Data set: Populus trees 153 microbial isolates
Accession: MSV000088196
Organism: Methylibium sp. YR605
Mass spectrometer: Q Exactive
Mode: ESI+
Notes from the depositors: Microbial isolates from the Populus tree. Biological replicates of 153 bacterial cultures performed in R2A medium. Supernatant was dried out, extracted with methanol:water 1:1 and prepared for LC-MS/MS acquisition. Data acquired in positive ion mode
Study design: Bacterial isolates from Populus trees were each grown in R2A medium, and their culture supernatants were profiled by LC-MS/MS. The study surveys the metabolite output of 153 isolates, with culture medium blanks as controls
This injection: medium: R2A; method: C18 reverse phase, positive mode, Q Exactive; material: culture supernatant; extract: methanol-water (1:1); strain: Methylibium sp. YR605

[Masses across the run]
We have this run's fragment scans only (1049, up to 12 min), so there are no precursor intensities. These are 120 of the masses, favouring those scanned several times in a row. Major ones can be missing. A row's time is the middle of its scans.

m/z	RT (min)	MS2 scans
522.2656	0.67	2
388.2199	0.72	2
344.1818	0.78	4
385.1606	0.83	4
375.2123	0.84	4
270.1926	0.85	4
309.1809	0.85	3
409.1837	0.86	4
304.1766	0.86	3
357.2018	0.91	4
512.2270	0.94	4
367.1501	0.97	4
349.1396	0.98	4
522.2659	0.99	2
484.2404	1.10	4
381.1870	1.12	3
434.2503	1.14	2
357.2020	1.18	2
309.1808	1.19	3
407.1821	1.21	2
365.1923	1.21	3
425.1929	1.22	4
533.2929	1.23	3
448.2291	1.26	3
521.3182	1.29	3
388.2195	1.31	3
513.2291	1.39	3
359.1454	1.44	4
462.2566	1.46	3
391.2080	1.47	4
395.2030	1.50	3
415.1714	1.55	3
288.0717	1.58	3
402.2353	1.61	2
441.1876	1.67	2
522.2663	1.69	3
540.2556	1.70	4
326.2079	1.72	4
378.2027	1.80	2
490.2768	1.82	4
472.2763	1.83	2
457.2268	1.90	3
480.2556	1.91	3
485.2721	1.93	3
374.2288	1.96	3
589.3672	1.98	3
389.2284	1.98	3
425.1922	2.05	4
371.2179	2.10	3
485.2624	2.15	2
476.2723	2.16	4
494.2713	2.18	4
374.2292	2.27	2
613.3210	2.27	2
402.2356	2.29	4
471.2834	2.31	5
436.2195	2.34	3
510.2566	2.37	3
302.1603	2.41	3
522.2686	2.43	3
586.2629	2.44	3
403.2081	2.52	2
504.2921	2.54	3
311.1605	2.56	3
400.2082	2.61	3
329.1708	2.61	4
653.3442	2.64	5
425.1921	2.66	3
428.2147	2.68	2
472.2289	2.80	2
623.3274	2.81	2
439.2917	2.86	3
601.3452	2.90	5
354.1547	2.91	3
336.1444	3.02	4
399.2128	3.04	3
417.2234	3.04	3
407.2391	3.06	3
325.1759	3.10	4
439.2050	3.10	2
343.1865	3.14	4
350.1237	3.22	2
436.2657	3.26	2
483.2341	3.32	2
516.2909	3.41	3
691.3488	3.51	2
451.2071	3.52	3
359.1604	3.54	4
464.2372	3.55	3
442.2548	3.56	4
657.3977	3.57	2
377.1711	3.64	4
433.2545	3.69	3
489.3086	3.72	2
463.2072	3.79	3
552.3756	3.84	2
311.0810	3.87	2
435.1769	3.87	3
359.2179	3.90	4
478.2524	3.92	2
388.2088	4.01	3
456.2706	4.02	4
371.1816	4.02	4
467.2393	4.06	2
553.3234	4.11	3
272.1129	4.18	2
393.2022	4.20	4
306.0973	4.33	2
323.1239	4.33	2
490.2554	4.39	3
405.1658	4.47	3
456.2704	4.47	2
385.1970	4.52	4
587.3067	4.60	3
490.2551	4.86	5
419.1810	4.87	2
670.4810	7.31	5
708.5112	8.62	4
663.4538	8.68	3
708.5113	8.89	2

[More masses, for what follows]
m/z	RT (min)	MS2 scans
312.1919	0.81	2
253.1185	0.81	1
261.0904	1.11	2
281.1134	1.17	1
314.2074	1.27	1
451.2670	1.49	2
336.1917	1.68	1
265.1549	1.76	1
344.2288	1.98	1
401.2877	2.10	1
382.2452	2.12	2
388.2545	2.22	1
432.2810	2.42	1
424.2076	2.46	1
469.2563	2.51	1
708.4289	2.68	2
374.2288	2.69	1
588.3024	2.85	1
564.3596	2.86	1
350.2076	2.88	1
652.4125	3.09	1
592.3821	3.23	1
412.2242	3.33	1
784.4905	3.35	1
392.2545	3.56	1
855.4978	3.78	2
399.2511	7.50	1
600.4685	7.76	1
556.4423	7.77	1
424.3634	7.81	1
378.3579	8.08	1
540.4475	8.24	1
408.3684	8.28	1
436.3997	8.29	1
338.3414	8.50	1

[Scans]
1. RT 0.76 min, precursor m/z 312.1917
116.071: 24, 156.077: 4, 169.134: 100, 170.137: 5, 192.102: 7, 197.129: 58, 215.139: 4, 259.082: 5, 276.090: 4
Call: [M+H]+ of C15H25N3O4; a weak lead is Pro-Val-Pro, CC(C)C(NC(=O)C1CCCN1)C(=O)N1CCCC1C(=O)O or something close to it. Class: Carboxylic acids and derivatives.
Chance of each structure for C15H25N3O4 [M+H]+:
  Pro-Val-Pro, CC(C)C(NC(=O)C1CCCN1)C(=O)N1CCCC1C(=O)O 0.42
  Val-pro-pro, CC(C)C(N)C(=O)N1CCCC1C(=O)N1CCCC1C(=O)O 0.11
  not listed 0.47
Peaks:
  m/z 116.071 C5H10NO2+
  m/z 156.077 C6H10N3O2+
  m/z 169.134 C9H17N2O+
  m/z 192.102 C11H14NO2+
  m/z 197.129 C10H17N2O2+
  m/z 215.139 C10H19N2O3+ (C5H7NO lost)

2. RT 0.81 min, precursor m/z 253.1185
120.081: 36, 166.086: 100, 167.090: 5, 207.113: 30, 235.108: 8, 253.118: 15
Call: Level 3: C12H16N2O4 | [M+H]+ | Ser-phe or isomer | NC(CO)C(=O)NC(Cc1ccccc1)C(=O)O. (Organic acids and derivatives / Carboxylic acids and derivatives).
Peaks:
  m/z 120.081 C8H10N+
  m/z 166.086 C9H12NO2+ (C3H5NO2 lost)
  m/z 207.113 C11H15N2O2+ (CH2O2 lost)
  m/z 235.108 C12H15N2O3+ (H2O lost)
  m/z 253.118 precursor

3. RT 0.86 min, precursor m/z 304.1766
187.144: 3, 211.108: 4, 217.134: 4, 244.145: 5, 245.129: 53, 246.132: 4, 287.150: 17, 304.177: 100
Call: [M+H]+ of C15H21N5O2; a weak lead is N=C(N)NCCCC1NC(=O)C(Cc2ccccc2)NC1=O or something close to it. Class: Carboxylic acids and derivatives.
Peaks:
  m/z 187.144 C9H19N2O2+
  m/z 217.134 C13H17N2O+ (C2H5N3O lost)
  m/z 244.145 C14H18N3O+ (CH4N2O lost)
  m/z 245.129 C14H17N2O2+ (CH5N3 lost)
  m/z 287.150 C15H19N4O2+ (NH3 lost)
  m/z 304.177 precursor

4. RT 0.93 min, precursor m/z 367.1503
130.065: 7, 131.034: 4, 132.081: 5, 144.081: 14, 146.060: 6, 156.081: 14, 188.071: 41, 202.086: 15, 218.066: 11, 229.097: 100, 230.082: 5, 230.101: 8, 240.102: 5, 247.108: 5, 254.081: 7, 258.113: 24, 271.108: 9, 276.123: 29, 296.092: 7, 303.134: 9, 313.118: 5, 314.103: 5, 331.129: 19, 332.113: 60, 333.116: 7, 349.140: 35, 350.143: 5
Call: [M+H]+ of C17H22N2O7; probably 1-beta-D-Glucopyranosyl-L-tryptophan, NC(Cc1cn(C2OC(CO)C(O)C(O)C2O)c2ccccc12)C(=O)O or a near isomer.
Peaks:
  m/z 130.065 C9H8N+
  m/z 131.034 C5H7O4+
  m/z 132.081 C9H10N+
  m/z 144.081 C10H10N+
  m/z 146.060 C9H8NO+
  m/z 156.081 C11H10N+
  m/z 188.071 C11H10NO2+
  m/z 202.086 C12H12NO2+
  m/z 218.066 C8H12NO6+
  m/z 229.097 C13H13N2O2+
  m/z 230.082 C13H12NO3+
  m/z 240.102 C15H14NO2+
  m/z 247.108 C13H15N2O3+
  m/z 254.081 C15H12NO3+
  m/z 258.113 C15H16NO3+
  m/z 271.108 C15H15N2O3+
  m/z 276.123 C15H18NO4+ (C2H5NO3 lost)
  m/z 296.092 C17H14NO4+
  m/z 303.134 C16H19N2O4+ (CH2O2 + H2O lost)
  m/z 313.118 C17H17N2O4+ (3 H2O lost)
  m/z 314.103 C17H16NO5+ (2 H2O + NH3 lost)
  m/z 331.129 C17H19N2O5+ (2 H2O lost)
  m/z 332.113 C17H18NO6+ (H2O + NH3 lost)
  m/z 349.140 C17H21N2O6+ (H2O lost)

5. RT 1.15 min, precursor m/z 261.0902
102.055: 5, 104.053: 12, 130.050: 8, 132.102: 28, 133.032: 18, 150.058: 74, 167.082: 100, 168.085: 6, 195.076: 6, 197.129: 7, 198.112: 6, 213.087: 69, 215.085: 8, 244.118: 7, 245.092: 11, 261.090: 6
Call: C10H16N2O4S, [M+H]+: PyroGlu-Met or an isomer (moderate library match). N(C(=O)C1CCC(=O)N1)C(CCSC)C(=O)O. Class: Carboxylic acids and derivatives.
Peaks:
  m/z 102.055 C4H8NO2+
  m/z 104.053 C4H10NS+
  m/z 130.050 C5H8NO3+
  m/z 132.102 C6H14NO2+
  m/z 133.032 C5H9O2S+
  m/z 150.058 C5H12NO2S+
  m/z 167.082 C8H11N2O2+ (C2H6O2S lost)
  m/z 195.076 C9H11N2O3+
  m/z 198.112 C10H16NO3+ (HNOS lost)
  m/z 213.087 C9H13N2O4+ (CH4S lost)
  m/z 215.085 C9H15N2O2S+ (CH2O2 lost)
  m/z 261.090 precursor

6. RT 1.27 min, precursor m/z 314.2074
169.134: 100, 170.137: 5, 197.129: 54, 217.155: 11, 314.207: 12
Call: [M+H]+ of C15H27N3O4; probably Pro-Val-Val, CC(C)C(NC(=O)C(NC(=O)C1CCCN1)C(C)C)C(=O)O or a near isomer. Class: Polypeptides.
Peaks:
  m/z 169.134 C9H17N2O+
  m/z 197.129 C10H17N2O2+
  m/z 217.155 C10H21N2O3+ (C5H7NO lost)
  m/z 314.207 precursor

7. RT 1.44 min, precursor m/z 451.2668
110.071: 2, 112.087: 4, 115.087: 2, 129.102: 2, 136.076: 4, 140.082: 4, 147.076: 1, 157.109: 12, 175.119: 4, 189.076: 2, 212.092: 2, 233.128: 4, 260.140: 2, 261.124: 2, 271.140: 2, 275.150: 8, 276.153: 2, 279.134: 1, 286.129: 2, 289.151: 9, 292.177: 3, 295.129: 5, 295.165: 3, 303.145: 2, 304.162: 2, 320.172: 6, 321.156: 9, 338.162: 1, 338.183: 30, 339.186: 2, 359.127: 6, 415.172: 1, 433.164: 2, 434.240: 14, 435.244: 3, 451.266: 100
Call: [M+H]+ of C21H34N6O5; a weak lead is Arg-Tyr-Ile, CCC(C)C(NC(=O)C(Cc1ccc(O)cc1)NC(=O)C(N)CCCN=C(N)N)C(=O)O or something close to it. Class: Polypeptides.
Chance of each structure for C21H34N6O5 [M+H]+:
  Arg-Tyr-Ile, CCC(C)C(NC(=O)C(Cc1ccc(O)cc1)NC(=O)C(N)CCCN=C(N)N)C(=O)O 0.05
  Arg-Tyr-Leu, CC(C)CC(NC(=O)C(Cc1ccc(O)cc1)NC(=O)C(N)CCCN=C(N)N)C(=O)O 0.05
  not listed 0.90
Peaks:
  m/z 110.071 C5H8N3+
  m/z 112.087 C5H10N3+
  m/z 115.087 C5H11N2O+
  m/z 129.102 C6H13N2O+
  m/z 136.076 C8H10NO+
  m/z 140.082 C6H10N3O+
  m/z 147.076 C5H11N2O3+
  m/z 157.109 C6H13N4O+
  m/z 175.119 C6H15N4O2+
  m/z 189.076 C8H13O5+
  m/z 212.092 C10H14NO4+
  m/z 233.128 C13H17N2O2+
  m/z 260.140 C14H18N3O2+
  m/z 261.124 C14H17N2O3+
  m/z 271.140 C11H19N4O4+
  m/z 275.150 C14H19N4O2+
  m/z 279.134 C14H19N2O4+
  m/z 289.151 C11H21N4O5+
  m/z 292.177 C14H22N5O2+
  m/z 295.129 C14H19N2O5+
  m/z 295.165 C15H23N2O4+
  m/z 303.145 C15H19N4O3+
  m/z 304.162 C11H22N5O5+
  m/z 320.172 C15H22N5O3+
  m/z 321.156 C15H21N4O4+
  m/z 338.162 C18H20N5O2+
  m/z 338.183 C15H24N5O4+
  m/z 434.240 C21H32N5O5+ (NH3 lost)
  m/z 451.266 precursor

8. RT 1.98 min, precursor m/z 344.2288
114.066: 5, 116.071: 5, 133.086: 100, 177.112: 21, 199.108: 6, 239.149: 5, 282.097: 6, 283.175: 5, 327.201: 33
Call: Likely heptaethylene glycol, OCCOCCOCCOCCOCCOCCOCCO (C14H30O8, [M+NH4]+). Class: Organooxygen compounds.
Chance of each structure for C14H30O8 [M+NH4]+:
  heptaethylene glycol, OCCOCCOCCOCCOCCOCCOCCO 0.80
  not listed 0.20
Peaks:
  m/z 133.086 C6H13O3+ from *CCOCCOCCO
  m/z 177.112 C8H17O4+ from *CCOCCOCCOCCO
  m/z 239.149 C10H23O6+ from *OCCOCCOCCOCCOCCO
  m/z 283.175 C12H27O7+ from *OCCOCCOCCOCCOCCOCCO
  m/z 327.201 C14H31O8+ (NH3 lost)

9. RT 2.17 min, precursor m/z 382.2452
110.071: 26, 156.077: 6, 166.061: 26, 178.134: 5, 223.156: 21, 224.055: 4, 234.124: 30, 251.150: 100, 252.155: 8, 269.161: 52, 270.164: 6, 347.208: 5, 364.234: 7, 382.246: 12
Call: [M+H]+ of C18H31N5O4; a weak lead is CCC(C)C(N)C(=O)NC(Cc1cnc[nH]1)C(=O)NC(CC(C)C)C(=O)O or something close to it. Class: Polypeptides.
Peaks:
  m/z 110.071 C5H8N3+
  m/z 156.077 C6H10N3O2+
  m/z 166.061 C7H8N3O2+
  m/z 178.134 C10H16N3+
  m/z 223.156 C11H19N4O+
  m/z 234.124 C12H16N3O2+
  m/z 251.150 C12H19N4O2+
  m/z 269.161 C12H21N4O3+
  m/z 347.208 C18H27N4O3+ (H2O + NH3 lost)
  m/z 364.234 C18H30N5O3+ (H2O lost)
  m/z 382.246 precursor

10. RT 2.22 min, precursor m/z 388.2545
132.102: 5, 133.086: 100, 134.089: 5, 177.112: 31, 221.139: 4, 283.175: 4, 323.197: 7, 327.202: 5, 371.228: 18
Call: Likely Octaethylene glycol, OCCOCCOCCOCCOCCOCCOCCOCCO (C16H34O9, [M+NH4]+). Class: Organooxygen compounds.
Chance of each structure for C16H34O9 [M+NH4]+:
  Octaethylene glycol, OCCOCCOCCOCCOCCOCCOCCOCCO 0.89
  not listed 0.11
Peaks:
  m/z 133.086 C6H13O3+ from *CCOCCOCCO
  m/z 177.112 C8H17O4+ from *CCOCCOCCOCCO
  m/z 283.175 C12H27O7+ from *OCCOCCOCCOCCOCCOCCO
  m/z 327.202 C14H31O8+ from *OCCOCCOCCOCCOCCOCCOCCO
  m/z 371.228 C16H35O9+ (NH3 lost)

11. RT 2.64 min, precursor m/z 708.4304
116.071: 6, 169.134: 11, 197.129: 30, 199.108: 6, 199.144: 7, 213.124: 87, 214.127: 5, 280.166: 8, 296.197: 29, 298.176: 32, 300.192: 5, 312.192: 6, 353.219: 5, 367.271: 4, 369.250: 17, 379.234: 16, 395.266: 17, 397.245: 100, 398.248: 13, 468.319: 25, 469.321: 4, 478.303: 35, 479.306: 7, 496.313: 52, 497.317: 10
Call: [M+H]+ of C34H57N7O9; probably CC(C)C(NC(=O)C(NC(=O)C1CCCN1C(=O)C(N)C(C)O)C(C)C)C(=O)NC(C(=O)N1CCCC1C(=O)N1CCCC1C(=O)O)C(C)C or a near isomer. Class: Polypeptides.
Peaks:
  m/z 116.071 C5H10NO2+
  m/z 169.134 C9H17N2O+
  m/z 197.129 C10H17N2O2+
  m/z 199.108 C9H15N2O3+
  m/z 199.144 C10H19N2O2+
  m/z 213.124 C10H17N2O3+
  m/z 280.166 C14H22N3O3+
  m/z 296.197 C15H26N3O3+
  m/z 298.176 C14H24N3O4+
  m/z 300.192 C14H26N3O4+
  m/z 353.219 C17H29N4O4+
  m/z 367.271 C19H35N4O3+
  m/z 496.313 C24H42N5O6+

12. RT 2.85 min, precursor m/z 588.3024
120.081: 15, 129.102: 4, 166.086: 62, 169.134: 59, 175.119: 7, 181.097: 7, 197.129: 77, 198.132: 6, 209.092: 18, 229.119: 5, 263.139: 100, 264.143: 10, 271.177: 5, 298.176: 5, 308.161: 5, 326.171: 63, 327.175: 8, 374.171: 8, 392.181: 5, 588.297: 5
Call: [M+H]+ of C29H41N5O8; probably CC(C)C(NC(=O)C1CCCN1)C(=O)NC(CCC(=O)O)C(=O)N1CCCC1C(=O)NC(Cc1ccccc1)C(=O)O or a near isomer. Class: Polypeptides.
Peaks:
  m/z 120.081 C8H10N+
  m/z 129.102 C6H13N2O+
  m/z 166.086 C9H12NO2+
  m/z 169.134 C9H17N2O+
  m/z 175.119 C6H15N4O2+
  m/z 181.097 C9H13N2O2+
  m/z 197.129 C10H17N2O2+
  m/z 209.092 C10H13N2O3+
  m/z 229.119 C10H17N2O4+
  m/z 263.139 C14H19N2O3+
  m/z 271.177 C12H23N4O3+
  m/z 298.176 C14H24N3O4+
  m/z 308.161 C15H22N3O4+
  m/z 326.171 C15H24N3O5+
  m/z 374.171 C19H24N3O5+
  m/z 392.181 C19H26N3O6+
  m/z 588.297 precursor

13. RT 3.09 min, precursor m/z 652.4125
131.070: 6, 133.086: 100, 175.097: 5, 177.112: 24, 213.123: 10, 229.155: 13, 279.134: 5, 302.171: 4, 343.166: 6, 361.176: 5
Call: [M+NH4]+ of C28H58O15; probably HO-PEG14-OH, OCCOCCOCCOCCOCCOCCOCCOCCOCCOCCOCCOCCOCCOCCO or a near isomer. Class: Organooxygen compounds.
Chance of each structure for C28H58O15 [M+NH4]+:
  HO-PEG14-OH, OCCOCCOCCOCCOCCOCCOCCOCCOCCOCCOCCOCCOCCOCCO 0.34
  not listed 0.66
Peaks:
  m/z 131.070 C6H11O3+
  m/z 133.086 C6H13O3+
  m/z 175.097 C8H15O4+
  m/z 177.112 C8H17O4+

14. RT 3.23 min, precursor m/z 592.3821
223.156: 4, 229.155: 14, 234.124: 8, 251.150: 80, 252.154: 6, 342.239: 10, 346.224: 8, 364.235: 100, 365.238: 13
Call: [M+H]+ of C29H49N7O6; a weak lead is CCC(C)C(NC(=O)C1CCCN1C(=O)C(Cc1cnc[nH]1)NC(=O)C(CC(C)C)NC(=O)C(N)CC(C)C)C(=O)O or something close to it. Class: Polypeptides.
Peaks:
  m/z 223.156 C11H19N4O+
  m/z 229.155 C11H21N2O3+
  m/z 234.124 C12H16N3O2+
  m/z 251.150 C12H19N4O2+
  m/z 346.224 C18H28N5O2+
  m/z 364.235 C18H30N5O3+

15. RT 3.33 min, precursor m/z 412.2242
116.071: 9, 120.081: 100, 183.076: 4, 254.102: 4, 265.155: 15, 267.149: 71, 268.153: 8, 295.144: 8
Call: [M+H]+ of C23H29N3O4; probably Phe-Phe-Val, CC(C)C(NC(=O)C(Cc1ccccc1)NC(=O)C(N)Cc1ccccc1)C(=O)O or a near isomer. Class: Carboxylic acids and derivatives.
Peaks:
  m/z 116.071 C5H10NO2+
  m/z 120.081 C8H10N+
  m/z 183.076 C8H11N2O3+
  m/z 265.155 C14H21N2O3+
  m/z 267.149 C17H19N2O+
  m/z 295.144 C18H19N2O2+

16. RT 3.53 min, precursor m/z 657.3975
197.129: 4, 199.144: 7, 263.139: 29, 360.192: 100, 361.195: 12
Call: [M+H]+ of C34H52N6O7; probably CC(C)C(N)C(=O)NC(C(=O)NC(C(=O)N1CCCC1C(=O)N1CCCC1C(=O)NC(Cc1ccccc1)C(=O)O)C(C)C)C(C)C or a near isomer. Class: Polypeptides.
Peaks:
  m/z 197.129 C10H17N2O2+
  m/z 199.144 C10H19N2O2+
  m/z 263.139 C14H19N2O3+
  m/z 360.192 C19H26N3O4+

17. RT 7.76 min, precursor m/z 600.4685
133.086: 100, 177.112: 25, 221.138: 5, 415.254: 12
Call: [M+NH4]+ of C30H62O10; probably Polidocanol, CCCCCCCCCCCCOCCOCCOCCOCCOCCOCCOCCOCCOCCO or a near isomer. Class: Organooxygen compounds.
Peaks:
  m/z 133.086 C6H13O3+
  m/z 177.112 C8H17O4+
  m/z 221.138 C10H21O5+
  m/z 415.254 C18H39O10+

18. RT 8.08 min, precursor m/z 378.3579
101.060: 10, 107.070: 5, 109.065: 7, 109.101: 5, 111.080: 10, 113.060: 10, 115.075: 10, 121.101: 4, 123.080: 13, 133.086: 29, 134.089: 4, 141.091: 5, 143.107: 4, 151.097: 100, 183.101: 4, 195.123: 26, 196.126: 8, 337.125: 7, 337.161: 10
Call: [M+NH4]+ of C21H44O4; a weak lead is 2-[2-(2-pentadecoxyethoxy)ethoxy]ethanol, CCCCCCCCCCCCCCCOCCOCCOCCO or something close to it.
Peaks:
  m/z 101.060 C5H9O2+
  m/z 107.070 C4H11O3+
  m/z 109.065 C7H9O+
  m/z 109.101 C8H13+
  m/z 111.080 C7H11O+
  m/z 113.060 C6H9O2+
  m/z 115.075 C6H11O2+
  m/z 121.101 C9H13+
  m/z 123.080 C8H11O+
  m/z 141.091 C8H13O2+
  m/z 143.107 C8H15O2+
  m/z 151.097 C6H15O4+

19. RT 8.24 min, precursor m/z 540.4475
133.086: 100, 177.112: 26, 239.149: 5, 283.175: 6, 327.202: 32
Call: [M+NH4]+ of C28H58O8; a weak lead is CCCCCCCCCCCCCCOCCOCCOCCOCCOCCOCCOCCO or something close to it. Class: Organooxygen compounds.
Peaks:
  m/z 239.149 C10H23O6+
  m/z 283.175 C12H27O7+
  m/z 327.202 C14H31O8+

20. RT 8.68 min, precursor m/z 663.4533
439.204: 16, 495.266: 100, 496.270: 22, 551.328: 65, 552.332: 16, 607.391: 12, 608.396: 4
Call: Likely Tris(2,4-di-tert-butylphenyl)phosphate, CC(C)(C)c1ccc(OP(=O)(Oc2ccc(C(C)(C)C)cc2C(C)(C)C)Oc2ccc(C(C)(C)C)cc2C(C)(C)C)c(C(C)(C)C)c1 (C42H63O4P, [M+H]+). Class: Organic phosphoric acids and derivatives.
Chance of each structure for C42H63O4P [M+H]+:
  Tris(2,4-di-tert-butylphenyl)phosphate, CC(C)(C)c1ccc(OP(=O)(Oc2ccc(C(C)(C)C)cc2C(C)(C)C)Oc2ccc(C(C)(C)C)cc2C(C)(C)C)c(C(C)(C)C)c1 0.84
  not listed 0.16
Peaks:
  m/z 439.204 C26H32O4P+
  m/z 495.266 C30H40O4P+
  m/z 551.328 C34H48O4P+
  m/z 607.391 C38H56O4P+ (C4H8 lost)

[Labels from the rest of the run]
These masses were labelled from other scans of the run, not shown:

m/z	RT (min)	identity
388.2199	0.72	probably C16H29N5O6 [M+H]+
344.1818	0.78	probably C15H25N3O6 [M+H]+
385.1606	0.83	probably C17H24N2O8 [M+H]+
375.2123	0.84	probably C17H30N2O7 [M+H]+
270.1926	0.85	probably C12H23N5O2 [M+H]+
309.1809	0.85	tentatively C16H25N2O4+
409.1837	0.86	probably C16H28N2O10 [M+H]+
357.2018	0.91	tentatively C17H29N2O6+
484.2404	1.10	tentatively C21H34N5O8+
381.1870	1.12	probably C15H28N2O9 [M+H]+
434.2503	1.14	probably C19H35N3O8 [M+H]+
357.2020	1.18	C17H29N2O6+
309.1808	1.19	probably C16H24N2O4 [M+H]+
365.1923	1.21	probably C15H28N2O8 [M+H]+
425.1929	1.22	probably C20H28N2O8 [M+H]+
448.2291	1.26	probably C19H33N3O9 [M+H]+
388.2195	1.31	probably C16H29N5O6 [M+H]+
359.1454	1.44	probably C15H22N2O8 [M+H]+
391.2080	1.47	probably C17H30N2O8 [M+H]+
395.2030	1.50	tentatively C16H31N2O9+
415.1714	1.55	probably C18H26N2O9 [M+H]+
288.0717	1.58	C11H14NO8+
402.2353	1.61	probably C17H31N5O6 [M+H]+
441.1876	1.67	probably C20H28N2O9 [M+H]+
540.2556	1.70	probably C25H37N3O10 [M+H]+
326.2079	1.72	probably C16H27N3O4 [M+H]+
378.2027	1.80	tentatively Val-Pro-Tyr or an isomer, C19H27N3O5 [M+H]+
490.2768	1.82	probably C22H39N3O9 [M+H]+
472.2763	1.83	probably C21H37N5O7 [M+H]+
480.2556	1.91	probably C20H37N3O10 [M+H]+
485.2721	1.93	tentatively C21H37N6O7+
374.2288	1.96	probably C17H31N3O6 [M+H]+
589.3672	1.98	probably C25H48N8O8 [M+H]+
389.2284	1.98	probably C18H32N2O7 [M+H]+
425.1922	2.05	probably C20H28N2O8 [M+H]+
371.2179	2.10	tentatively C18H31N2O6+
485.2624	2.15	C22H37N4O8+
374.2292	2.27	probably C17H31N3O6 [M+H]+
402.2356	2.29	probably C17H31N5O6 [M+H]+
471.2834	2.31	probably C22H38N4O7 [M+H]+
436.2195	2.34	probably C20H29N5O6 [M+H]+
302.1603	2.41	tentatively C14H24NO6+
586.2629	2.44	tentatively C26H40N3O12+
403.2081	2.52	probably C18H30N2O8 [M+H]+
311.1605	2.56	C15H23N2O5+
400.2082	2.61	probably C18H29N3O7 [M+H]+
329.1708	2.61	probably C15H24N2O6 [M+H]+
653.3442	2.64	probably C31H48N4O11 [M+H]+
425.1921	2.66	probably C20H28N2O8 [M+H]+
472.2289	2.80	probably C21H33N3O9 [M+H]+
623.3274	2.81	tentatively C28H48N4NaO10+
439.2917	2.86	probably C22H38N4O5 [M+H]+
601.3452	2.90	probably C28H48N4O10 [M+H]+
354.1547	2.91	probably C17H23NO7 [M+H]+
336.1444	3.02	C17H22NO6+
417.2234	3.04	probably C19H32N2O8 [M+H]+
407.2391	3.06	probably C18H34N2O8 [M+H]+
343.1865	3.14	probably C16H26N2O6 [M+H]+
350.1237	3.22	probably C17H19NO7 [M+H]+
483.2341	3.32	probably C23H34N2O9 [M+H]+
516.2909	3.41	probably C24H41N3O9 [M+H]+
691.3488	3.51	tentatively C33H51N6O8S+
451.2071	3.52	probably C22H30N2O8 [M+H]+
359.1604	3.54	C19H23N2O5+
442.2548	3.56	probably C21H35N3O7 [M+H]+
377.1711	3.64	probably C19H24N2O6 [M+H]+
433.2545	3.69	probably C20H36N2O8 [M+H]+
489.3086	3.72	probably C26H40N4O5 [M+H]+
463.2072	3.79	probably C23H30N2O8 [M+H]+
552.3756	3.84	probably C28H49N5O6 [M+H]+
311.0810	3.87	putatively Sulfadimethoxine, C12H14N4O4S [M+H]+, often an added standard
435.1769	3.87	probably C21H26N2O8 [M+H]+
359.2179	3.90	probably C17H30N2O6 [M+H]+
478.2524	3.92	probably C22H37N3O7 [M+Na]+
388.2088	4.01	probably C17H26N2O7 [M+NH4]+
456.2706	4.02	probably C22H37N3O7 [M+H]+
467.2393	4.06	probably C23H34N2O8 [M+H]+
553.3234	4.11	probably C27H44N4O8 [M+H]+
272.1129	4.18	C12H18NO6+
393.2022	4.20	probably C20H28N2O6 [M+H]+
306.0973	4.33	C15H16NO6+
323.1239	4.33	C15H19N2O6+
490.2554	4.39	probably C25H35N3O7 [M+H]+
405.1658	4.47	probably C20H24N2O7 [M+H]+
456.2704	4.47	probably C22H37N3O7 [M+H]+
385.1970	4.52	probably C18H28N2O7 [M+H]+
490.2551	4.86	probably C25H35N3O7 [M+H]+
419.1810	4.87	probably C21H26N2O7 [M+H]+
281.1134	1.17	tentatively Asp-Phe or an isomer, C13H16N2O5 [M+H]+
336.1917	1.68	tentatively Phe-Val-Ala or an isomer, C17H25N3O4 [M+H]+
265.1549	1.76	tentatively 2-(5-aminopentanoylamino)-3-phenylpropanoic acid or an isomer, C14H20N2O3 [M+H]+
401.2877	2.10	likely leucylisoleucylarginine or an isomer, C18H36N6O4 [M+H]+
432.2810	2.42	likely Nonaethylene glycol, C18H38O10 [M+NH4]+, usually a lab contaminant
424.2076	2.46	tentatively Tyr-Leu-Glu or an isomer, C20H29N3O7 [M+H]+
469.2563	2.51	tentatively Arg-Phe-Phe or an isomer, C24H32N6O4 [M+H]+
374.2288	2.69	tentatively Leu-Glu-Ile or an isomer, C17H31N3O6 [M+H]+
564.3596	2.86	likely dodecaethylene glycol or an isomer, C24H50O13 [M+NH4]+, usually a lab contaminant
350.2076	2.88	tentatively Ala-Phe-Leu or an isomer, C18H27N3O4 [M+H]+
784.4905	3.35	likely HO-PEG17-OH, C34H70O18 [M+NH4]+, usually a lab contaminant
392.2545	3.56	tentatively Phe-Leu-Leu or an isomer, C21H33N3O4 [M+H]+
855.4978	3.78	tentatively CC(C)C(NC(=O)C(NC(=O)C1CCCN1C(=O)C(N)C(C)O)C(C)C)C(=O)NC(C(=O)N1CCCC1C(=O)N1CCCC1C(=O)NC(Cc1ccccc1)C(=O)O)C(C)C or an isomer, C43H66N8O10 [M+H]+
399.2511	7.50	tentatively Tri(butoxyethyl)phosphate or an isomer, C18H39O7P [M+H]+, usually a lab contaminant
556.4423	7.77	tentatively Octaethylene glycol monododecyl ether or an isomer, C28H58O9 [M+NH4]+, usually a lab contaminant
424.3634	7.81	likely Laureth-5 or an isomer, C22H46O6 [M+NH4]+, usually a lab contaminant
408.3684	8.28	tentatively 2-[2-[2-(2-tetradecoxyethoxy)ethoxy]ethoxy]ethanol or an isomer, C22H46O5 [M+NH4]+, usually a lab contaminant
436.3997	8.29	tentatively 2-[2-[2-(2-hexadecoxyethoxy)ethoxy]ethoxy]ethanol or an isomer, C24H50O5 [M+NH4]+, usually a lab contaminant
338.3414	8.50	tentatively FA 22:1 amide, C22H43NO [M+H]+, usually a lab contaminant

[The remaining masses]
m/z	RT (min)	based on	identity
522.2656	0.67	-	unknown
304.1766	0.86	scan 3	tentatively N=C(N)NCCCC1NC(=O)C(Cc2ccccc2)NC1=O or an isomer, C15H21N5O2 [M+H]+
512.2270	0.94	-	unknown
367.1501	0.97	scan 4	likely 1-beta-D-Glucopyranosyl-L-tryptophan or an isomer, C17H22N2O7 [M+H]+
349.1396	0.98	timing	probably [M+H-H2O]+ of the molecule that gives 367.1501 (likely 1-beta-D-Glucopyranosyl-L-tryptophan or an isomer)
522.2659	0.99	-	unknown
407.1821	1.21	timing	probably [M+H-H2O]+ of the molecule that gives 425.1929 (C20H28N2O8)
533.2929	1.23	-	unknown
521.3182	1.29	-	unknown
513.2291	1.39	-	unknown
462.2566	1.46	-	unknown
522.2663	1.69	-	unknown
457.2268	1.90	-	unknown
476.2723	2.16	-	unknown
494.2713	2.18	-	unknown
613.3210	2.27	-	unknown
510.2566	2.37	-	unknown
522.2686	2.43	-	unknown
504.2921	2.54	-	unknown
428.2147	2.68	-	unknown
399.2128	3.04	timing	probably [M+H-H2O]+ of the molecule that gives 417.2234 (C19H32N2O8)
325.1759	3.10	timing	probably [M+H-H2O]+ of the molecule that gives 343.1865 (C16H26N2O6)
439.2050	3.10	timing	probably [M+Na]+ of the molecule that gives 417.2234 (C19H32N2O8)
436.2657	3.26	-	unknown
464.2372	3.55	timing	probably [M+Na]+ of the molecule that gives 442.2548 (C21H35N3O7)
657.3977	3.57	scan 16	likely CC(C)C(N)C(=O)NC(C(=O)NC(C(=O)N1CCCC1C(=O)N1CCCC1C(=O)NC(Cc1ccccc1)C(=O)O)C(C)C)C(C)C or an isomer, C34H52N6O7 [M+H]+
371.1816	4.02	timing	probably [M+H]+ of the molecule that gives 388.2088 (C17H26N2O7)
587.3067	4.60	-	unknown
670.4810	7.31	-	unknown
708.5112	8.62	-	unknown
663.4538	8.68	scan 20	likely Tris(2,4-di-tert-butylphenyl)phosphate, C42H63O4P [M+H]+, usually a lab contaminant
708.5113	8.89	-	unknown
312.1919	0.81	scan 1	tentatively Pro-Val-Pro or an isomer, C15H25N3O4 [M+H]+
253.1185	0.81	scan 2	tentatively Ser-phe or an isomer, C12H16N2O4 [M+H]+
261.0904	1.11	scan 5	tentatively PyroGlu-Met or an isomer, C10H16N2O4S [M+H]+
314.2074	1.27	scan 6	likely Pro-Val-Val or an isomer, C15H27N3O4 [M+H]+
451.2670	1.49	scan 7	tentatively Arg-Tyr-Ile or an isomer, C21H34N6O5 [M+H]+
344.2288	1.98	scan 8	likely heptaethylene glycol, C14H30O8 [M+NH4]+, usually a lab contaminant
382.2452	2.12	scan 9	tentatively CCC(C)C(N)C(=O)NC(Cc1cnc[nH]1)C(=O)NC(CC(C)C)C(=O)O or an isomer, C18H31N5O4 [M+H]+
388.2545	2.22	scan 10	likely Octaethylene glycol, C16H34O9 [M+NH4]+, usually a lab contaminant
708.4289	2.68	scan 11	likely CC(C)C(NC(=O)C(NC(=O)C1CCCN1C(=O)C(N)C(C)O)C(C)C)C(=O)NC(C(=O)N1CCCC1C(=O)N1CCCC1C(=O)O)C(C)C or an isomer, C34H57N7O9 [M+H]+
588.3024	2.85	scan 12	likely CC(C)C(NC(=O)C1CCCN1)C(=O)NC(CCC(=O)O)C(=O)N1CCCC1C(=O)NC(Cc1ccccc1)C(=O)O or an isomer, C29H41N5O8 [M+H]+
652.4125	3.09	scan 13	likely HO-PEG14-OH or an isomer, C28H58O15 [M+NH4]+, usually a lab contaminant
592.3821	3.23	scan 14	tentatively CCC(C)C(NC(=O)C1CCCN1C(=O)C(Cc1cnc[nH]1)NC(=O)C(CC(C)C)NC(=O)C(N)CC(C)C)C(=O)O or an isomer, C29H49N7O6 [M+H]+
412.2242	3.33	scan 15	likely Phe-Phe-Val or an isomer, C23H29N3O4 [M+H]+
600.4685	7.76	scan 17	likely Polidocanol or an isomer, C30H62O10 [M+NH4]+, usually a lab contaminant
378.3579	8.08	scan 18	tentatively 2-[2-(2-pentadecoxyethoxy)ethoxy]ethanol or an isomer, C21H44O4 [M+NH4]+, usually a lab contaminant
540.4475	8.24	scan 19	tentatively CCCCCCCCCCCCCCOCCOCCOCCOCCOCCOCCOCCO or an isomer, C28H58O8 [M+NH4]+, usually a lab contaminant

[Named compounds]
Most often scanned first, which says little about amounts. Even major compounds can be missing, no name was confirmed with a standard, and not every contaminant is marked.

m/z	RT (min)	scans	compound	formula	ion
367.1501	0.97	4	likely 1-beta-D-Glucopyranosyl-L-tryptophan or an isomer	C17H22N2O7	[M+H]+
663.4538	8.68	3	likely Tris(2,4-di-tert-butylphenyl)phosphate, usually a lab contaminant	C42H63O4P	[M+H]+
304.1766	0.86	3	tentatively N=C(N)NCCCC1NC(=O)C(Cc2ccccc2)NC1=O or an isomer	C15H21N5O2	[M+H]+
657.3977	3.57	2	likely CC(C)C(N)C(=O)NC(C(=O)NC(C(=O)N1CCCC1C(=O)N1CCCC1C(=O)NC(Cc1ccccc1)C(=O)O)C(C)C)C(C)C or an isomer	C34H52N6O7	[M+H]+
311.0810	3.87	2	putatively Sulfadimethoxine, often an added standard	C12H14N4O4S	[M+H]+
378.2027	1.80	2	tentatively Val-Pro-Tyr or an isomer	C19H27N3O5	[M+H]+
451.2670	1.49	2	tentatively Arg-Tyr-Ile or an isomer	C21H34N6O5	[M+H]+
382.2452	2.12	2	tentatively CCC(C)C(N)C(=O)NC(Cc1cnc[nH]1)C(=O)NC(CC(C)C)C(=O)O or an isomer	C18H31N5O4	[M+H]+
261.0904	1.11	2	tentatively PyroGlu-Met or an isomer	C10H16N2O4S	[M+H]+
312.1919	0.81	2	tentatively Pro-Val-Pro or an isomer	C15H25N3O4	[M+H]+
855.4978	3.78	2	tentatively CC(C)C(NC(=O)C(NC(=O)C1CCCN1C(=O)C(N)C(C)O)C(C)C)C(=O)NC(C(=O)N1CCCC1C(=O)N1CCCC1C(=O)NC(Cc1ccccc1)C(=O)O)C(C)C or an isomer	C43H66N8O10	[M+H]+
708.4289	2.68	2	likely CC(C)C(NC(=O)C(NC(=O)C1CCCN1C(=O)C(N)C(C)O)C(C)C)C(=O)NC(C(=O)N1CCCC1C(=O)N1CCCC1C(=O)O)C(C)C or an isomer	C34H57N7O9	[M+H]+
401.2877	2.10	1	likely leucylisoleucylarginine or an isomer	C18H36N6O4	[M+H]+
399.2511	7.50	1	tentatively Tri(butoxyethyl)phosphate or an isomer, usually a lab contaminant	C18H39O7P	[M+H]+
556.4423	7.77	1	tentatively Octaethylene glycol monododecyl ether or an isomer, usually a lab contaminant	C28H58O9	[M+NH4]+
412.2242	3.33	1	likely Phe-Phe-Val or an isomer	C23H29N3O4	[M+H]+
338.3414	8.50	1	tentatively FA 22:1 amide, usually a lab contaminant	C22H43NO	[M+H]+
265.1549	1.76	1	tentatively 2-(5-aminopentanoylamino)-3-phenylpropanoic acid or an isomer	C14H20N2O3	[M+H]+
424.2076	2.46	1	tentatively Tyr-Leu-Glu or an isomer	C20H29N3O7	[M+H]+
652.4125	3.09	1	likely HO-PEG14-OH or an isomer, usually a lab contaminant	C28H58O15	[M+NH4]+
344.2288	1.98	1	likely heptaethylene glycol, usually a lab contaminant	C14H30O8	[M+NH4]+
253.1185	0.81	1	tentatively Ser-phe or an isomer	C12H16N2O4	[M+H]+
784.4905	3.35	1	likely HO-PEG17-OH, usually a lab contaminant	C34H70O18	[M+NH4]+
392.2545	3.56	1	tentatively Phe-Leu-Leu or an isomer	C21H33N3O4	[M+H]+
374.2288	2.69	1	tentatively Leu-Glu-Ile or an isomer	C17H31N3O6	[M+H]+
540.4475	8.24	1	tentatively CCCCCCCCCCCCCCOCCOCCOCCOCCOCCOCCOCCO or an isomer, usually a lab contaminant	C28H58O8	[M+NH4]+
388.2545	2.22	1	likely Octaethylene glycol, usually a lab contaminant	C16H34O9	[M+NH4]+
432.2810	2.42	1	likely Nonaethylene glycol, usually a lab contaminant	C18H38O10	[M+NH4]+
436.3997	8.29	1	tentatively 2-[2-[2-(2-hexadecoxyethoxy)ethoxy]ethoxy]ethanol or an isomer, usually a lab contaminant	C24H50O5	[M+NH4]+
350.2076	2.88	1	tentatively Ala-Phe-Leu or an isomer	C18H27N3O4	[M+H]+
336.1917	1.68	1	tentatively Phe-Val-Ala or an isomer	C17H25N3O4	[M+H]+
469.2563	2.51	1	tentatively Arg-Phe-Phe or an isomer	C24H32N6O4	[M+H]+
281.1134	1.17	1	tentatively Asp-Phe or an isomer	C13H16N2O5	[M+H]+
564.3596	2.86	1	likely dodecaethylene glycol or an isomer, usually a lab contaminant	C24H50O13	[M+NH4]+
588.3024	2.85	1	likely CC(C)C(NC(=O)C1CCCN1)C(=O)NC(CCC(=O)O)C(=O)N1CCCC1C(=O)NC(Cc1ccccc1)C(=O)O or an isomer	C29H41N5O8	[M+H]+
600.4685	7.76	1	likely Polidocanol or an isomer, usually a lab contaminant	C30H62O10	[M+NH4]+
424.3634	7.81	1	likely Laureth-5 or an isomer, usually a lab contaminant	C22H46O6	[M+NH4]+
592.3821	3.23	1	tentatively CCC(C)C(NC(=O)C1CCCN1C(=O)C(Cc1cnc[nH]1)NC(=O)C(CC(C)C)NC(=O)C(N)CC(C)C)C(=O)O or an isomer	C29H49N7O6	[M+H]+
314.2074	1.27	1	likely Pro-Val-Val or an isomer	C15H27N3O4	[M+H]+
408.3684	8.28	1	tentatively 2-[2-[2-(2-tetradecoxyethoxy)ethoxy]ethoxy]ethanol or an isomer, usually a lab contaminant	C22H46O5	[M+NH4]+
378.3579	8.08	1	tentatively 2-[2-(2-pentadecoxyethoxy)ethoxy]ethanol or an isomer, usually a lab contaminant	C21H44O4	[M+NH4]+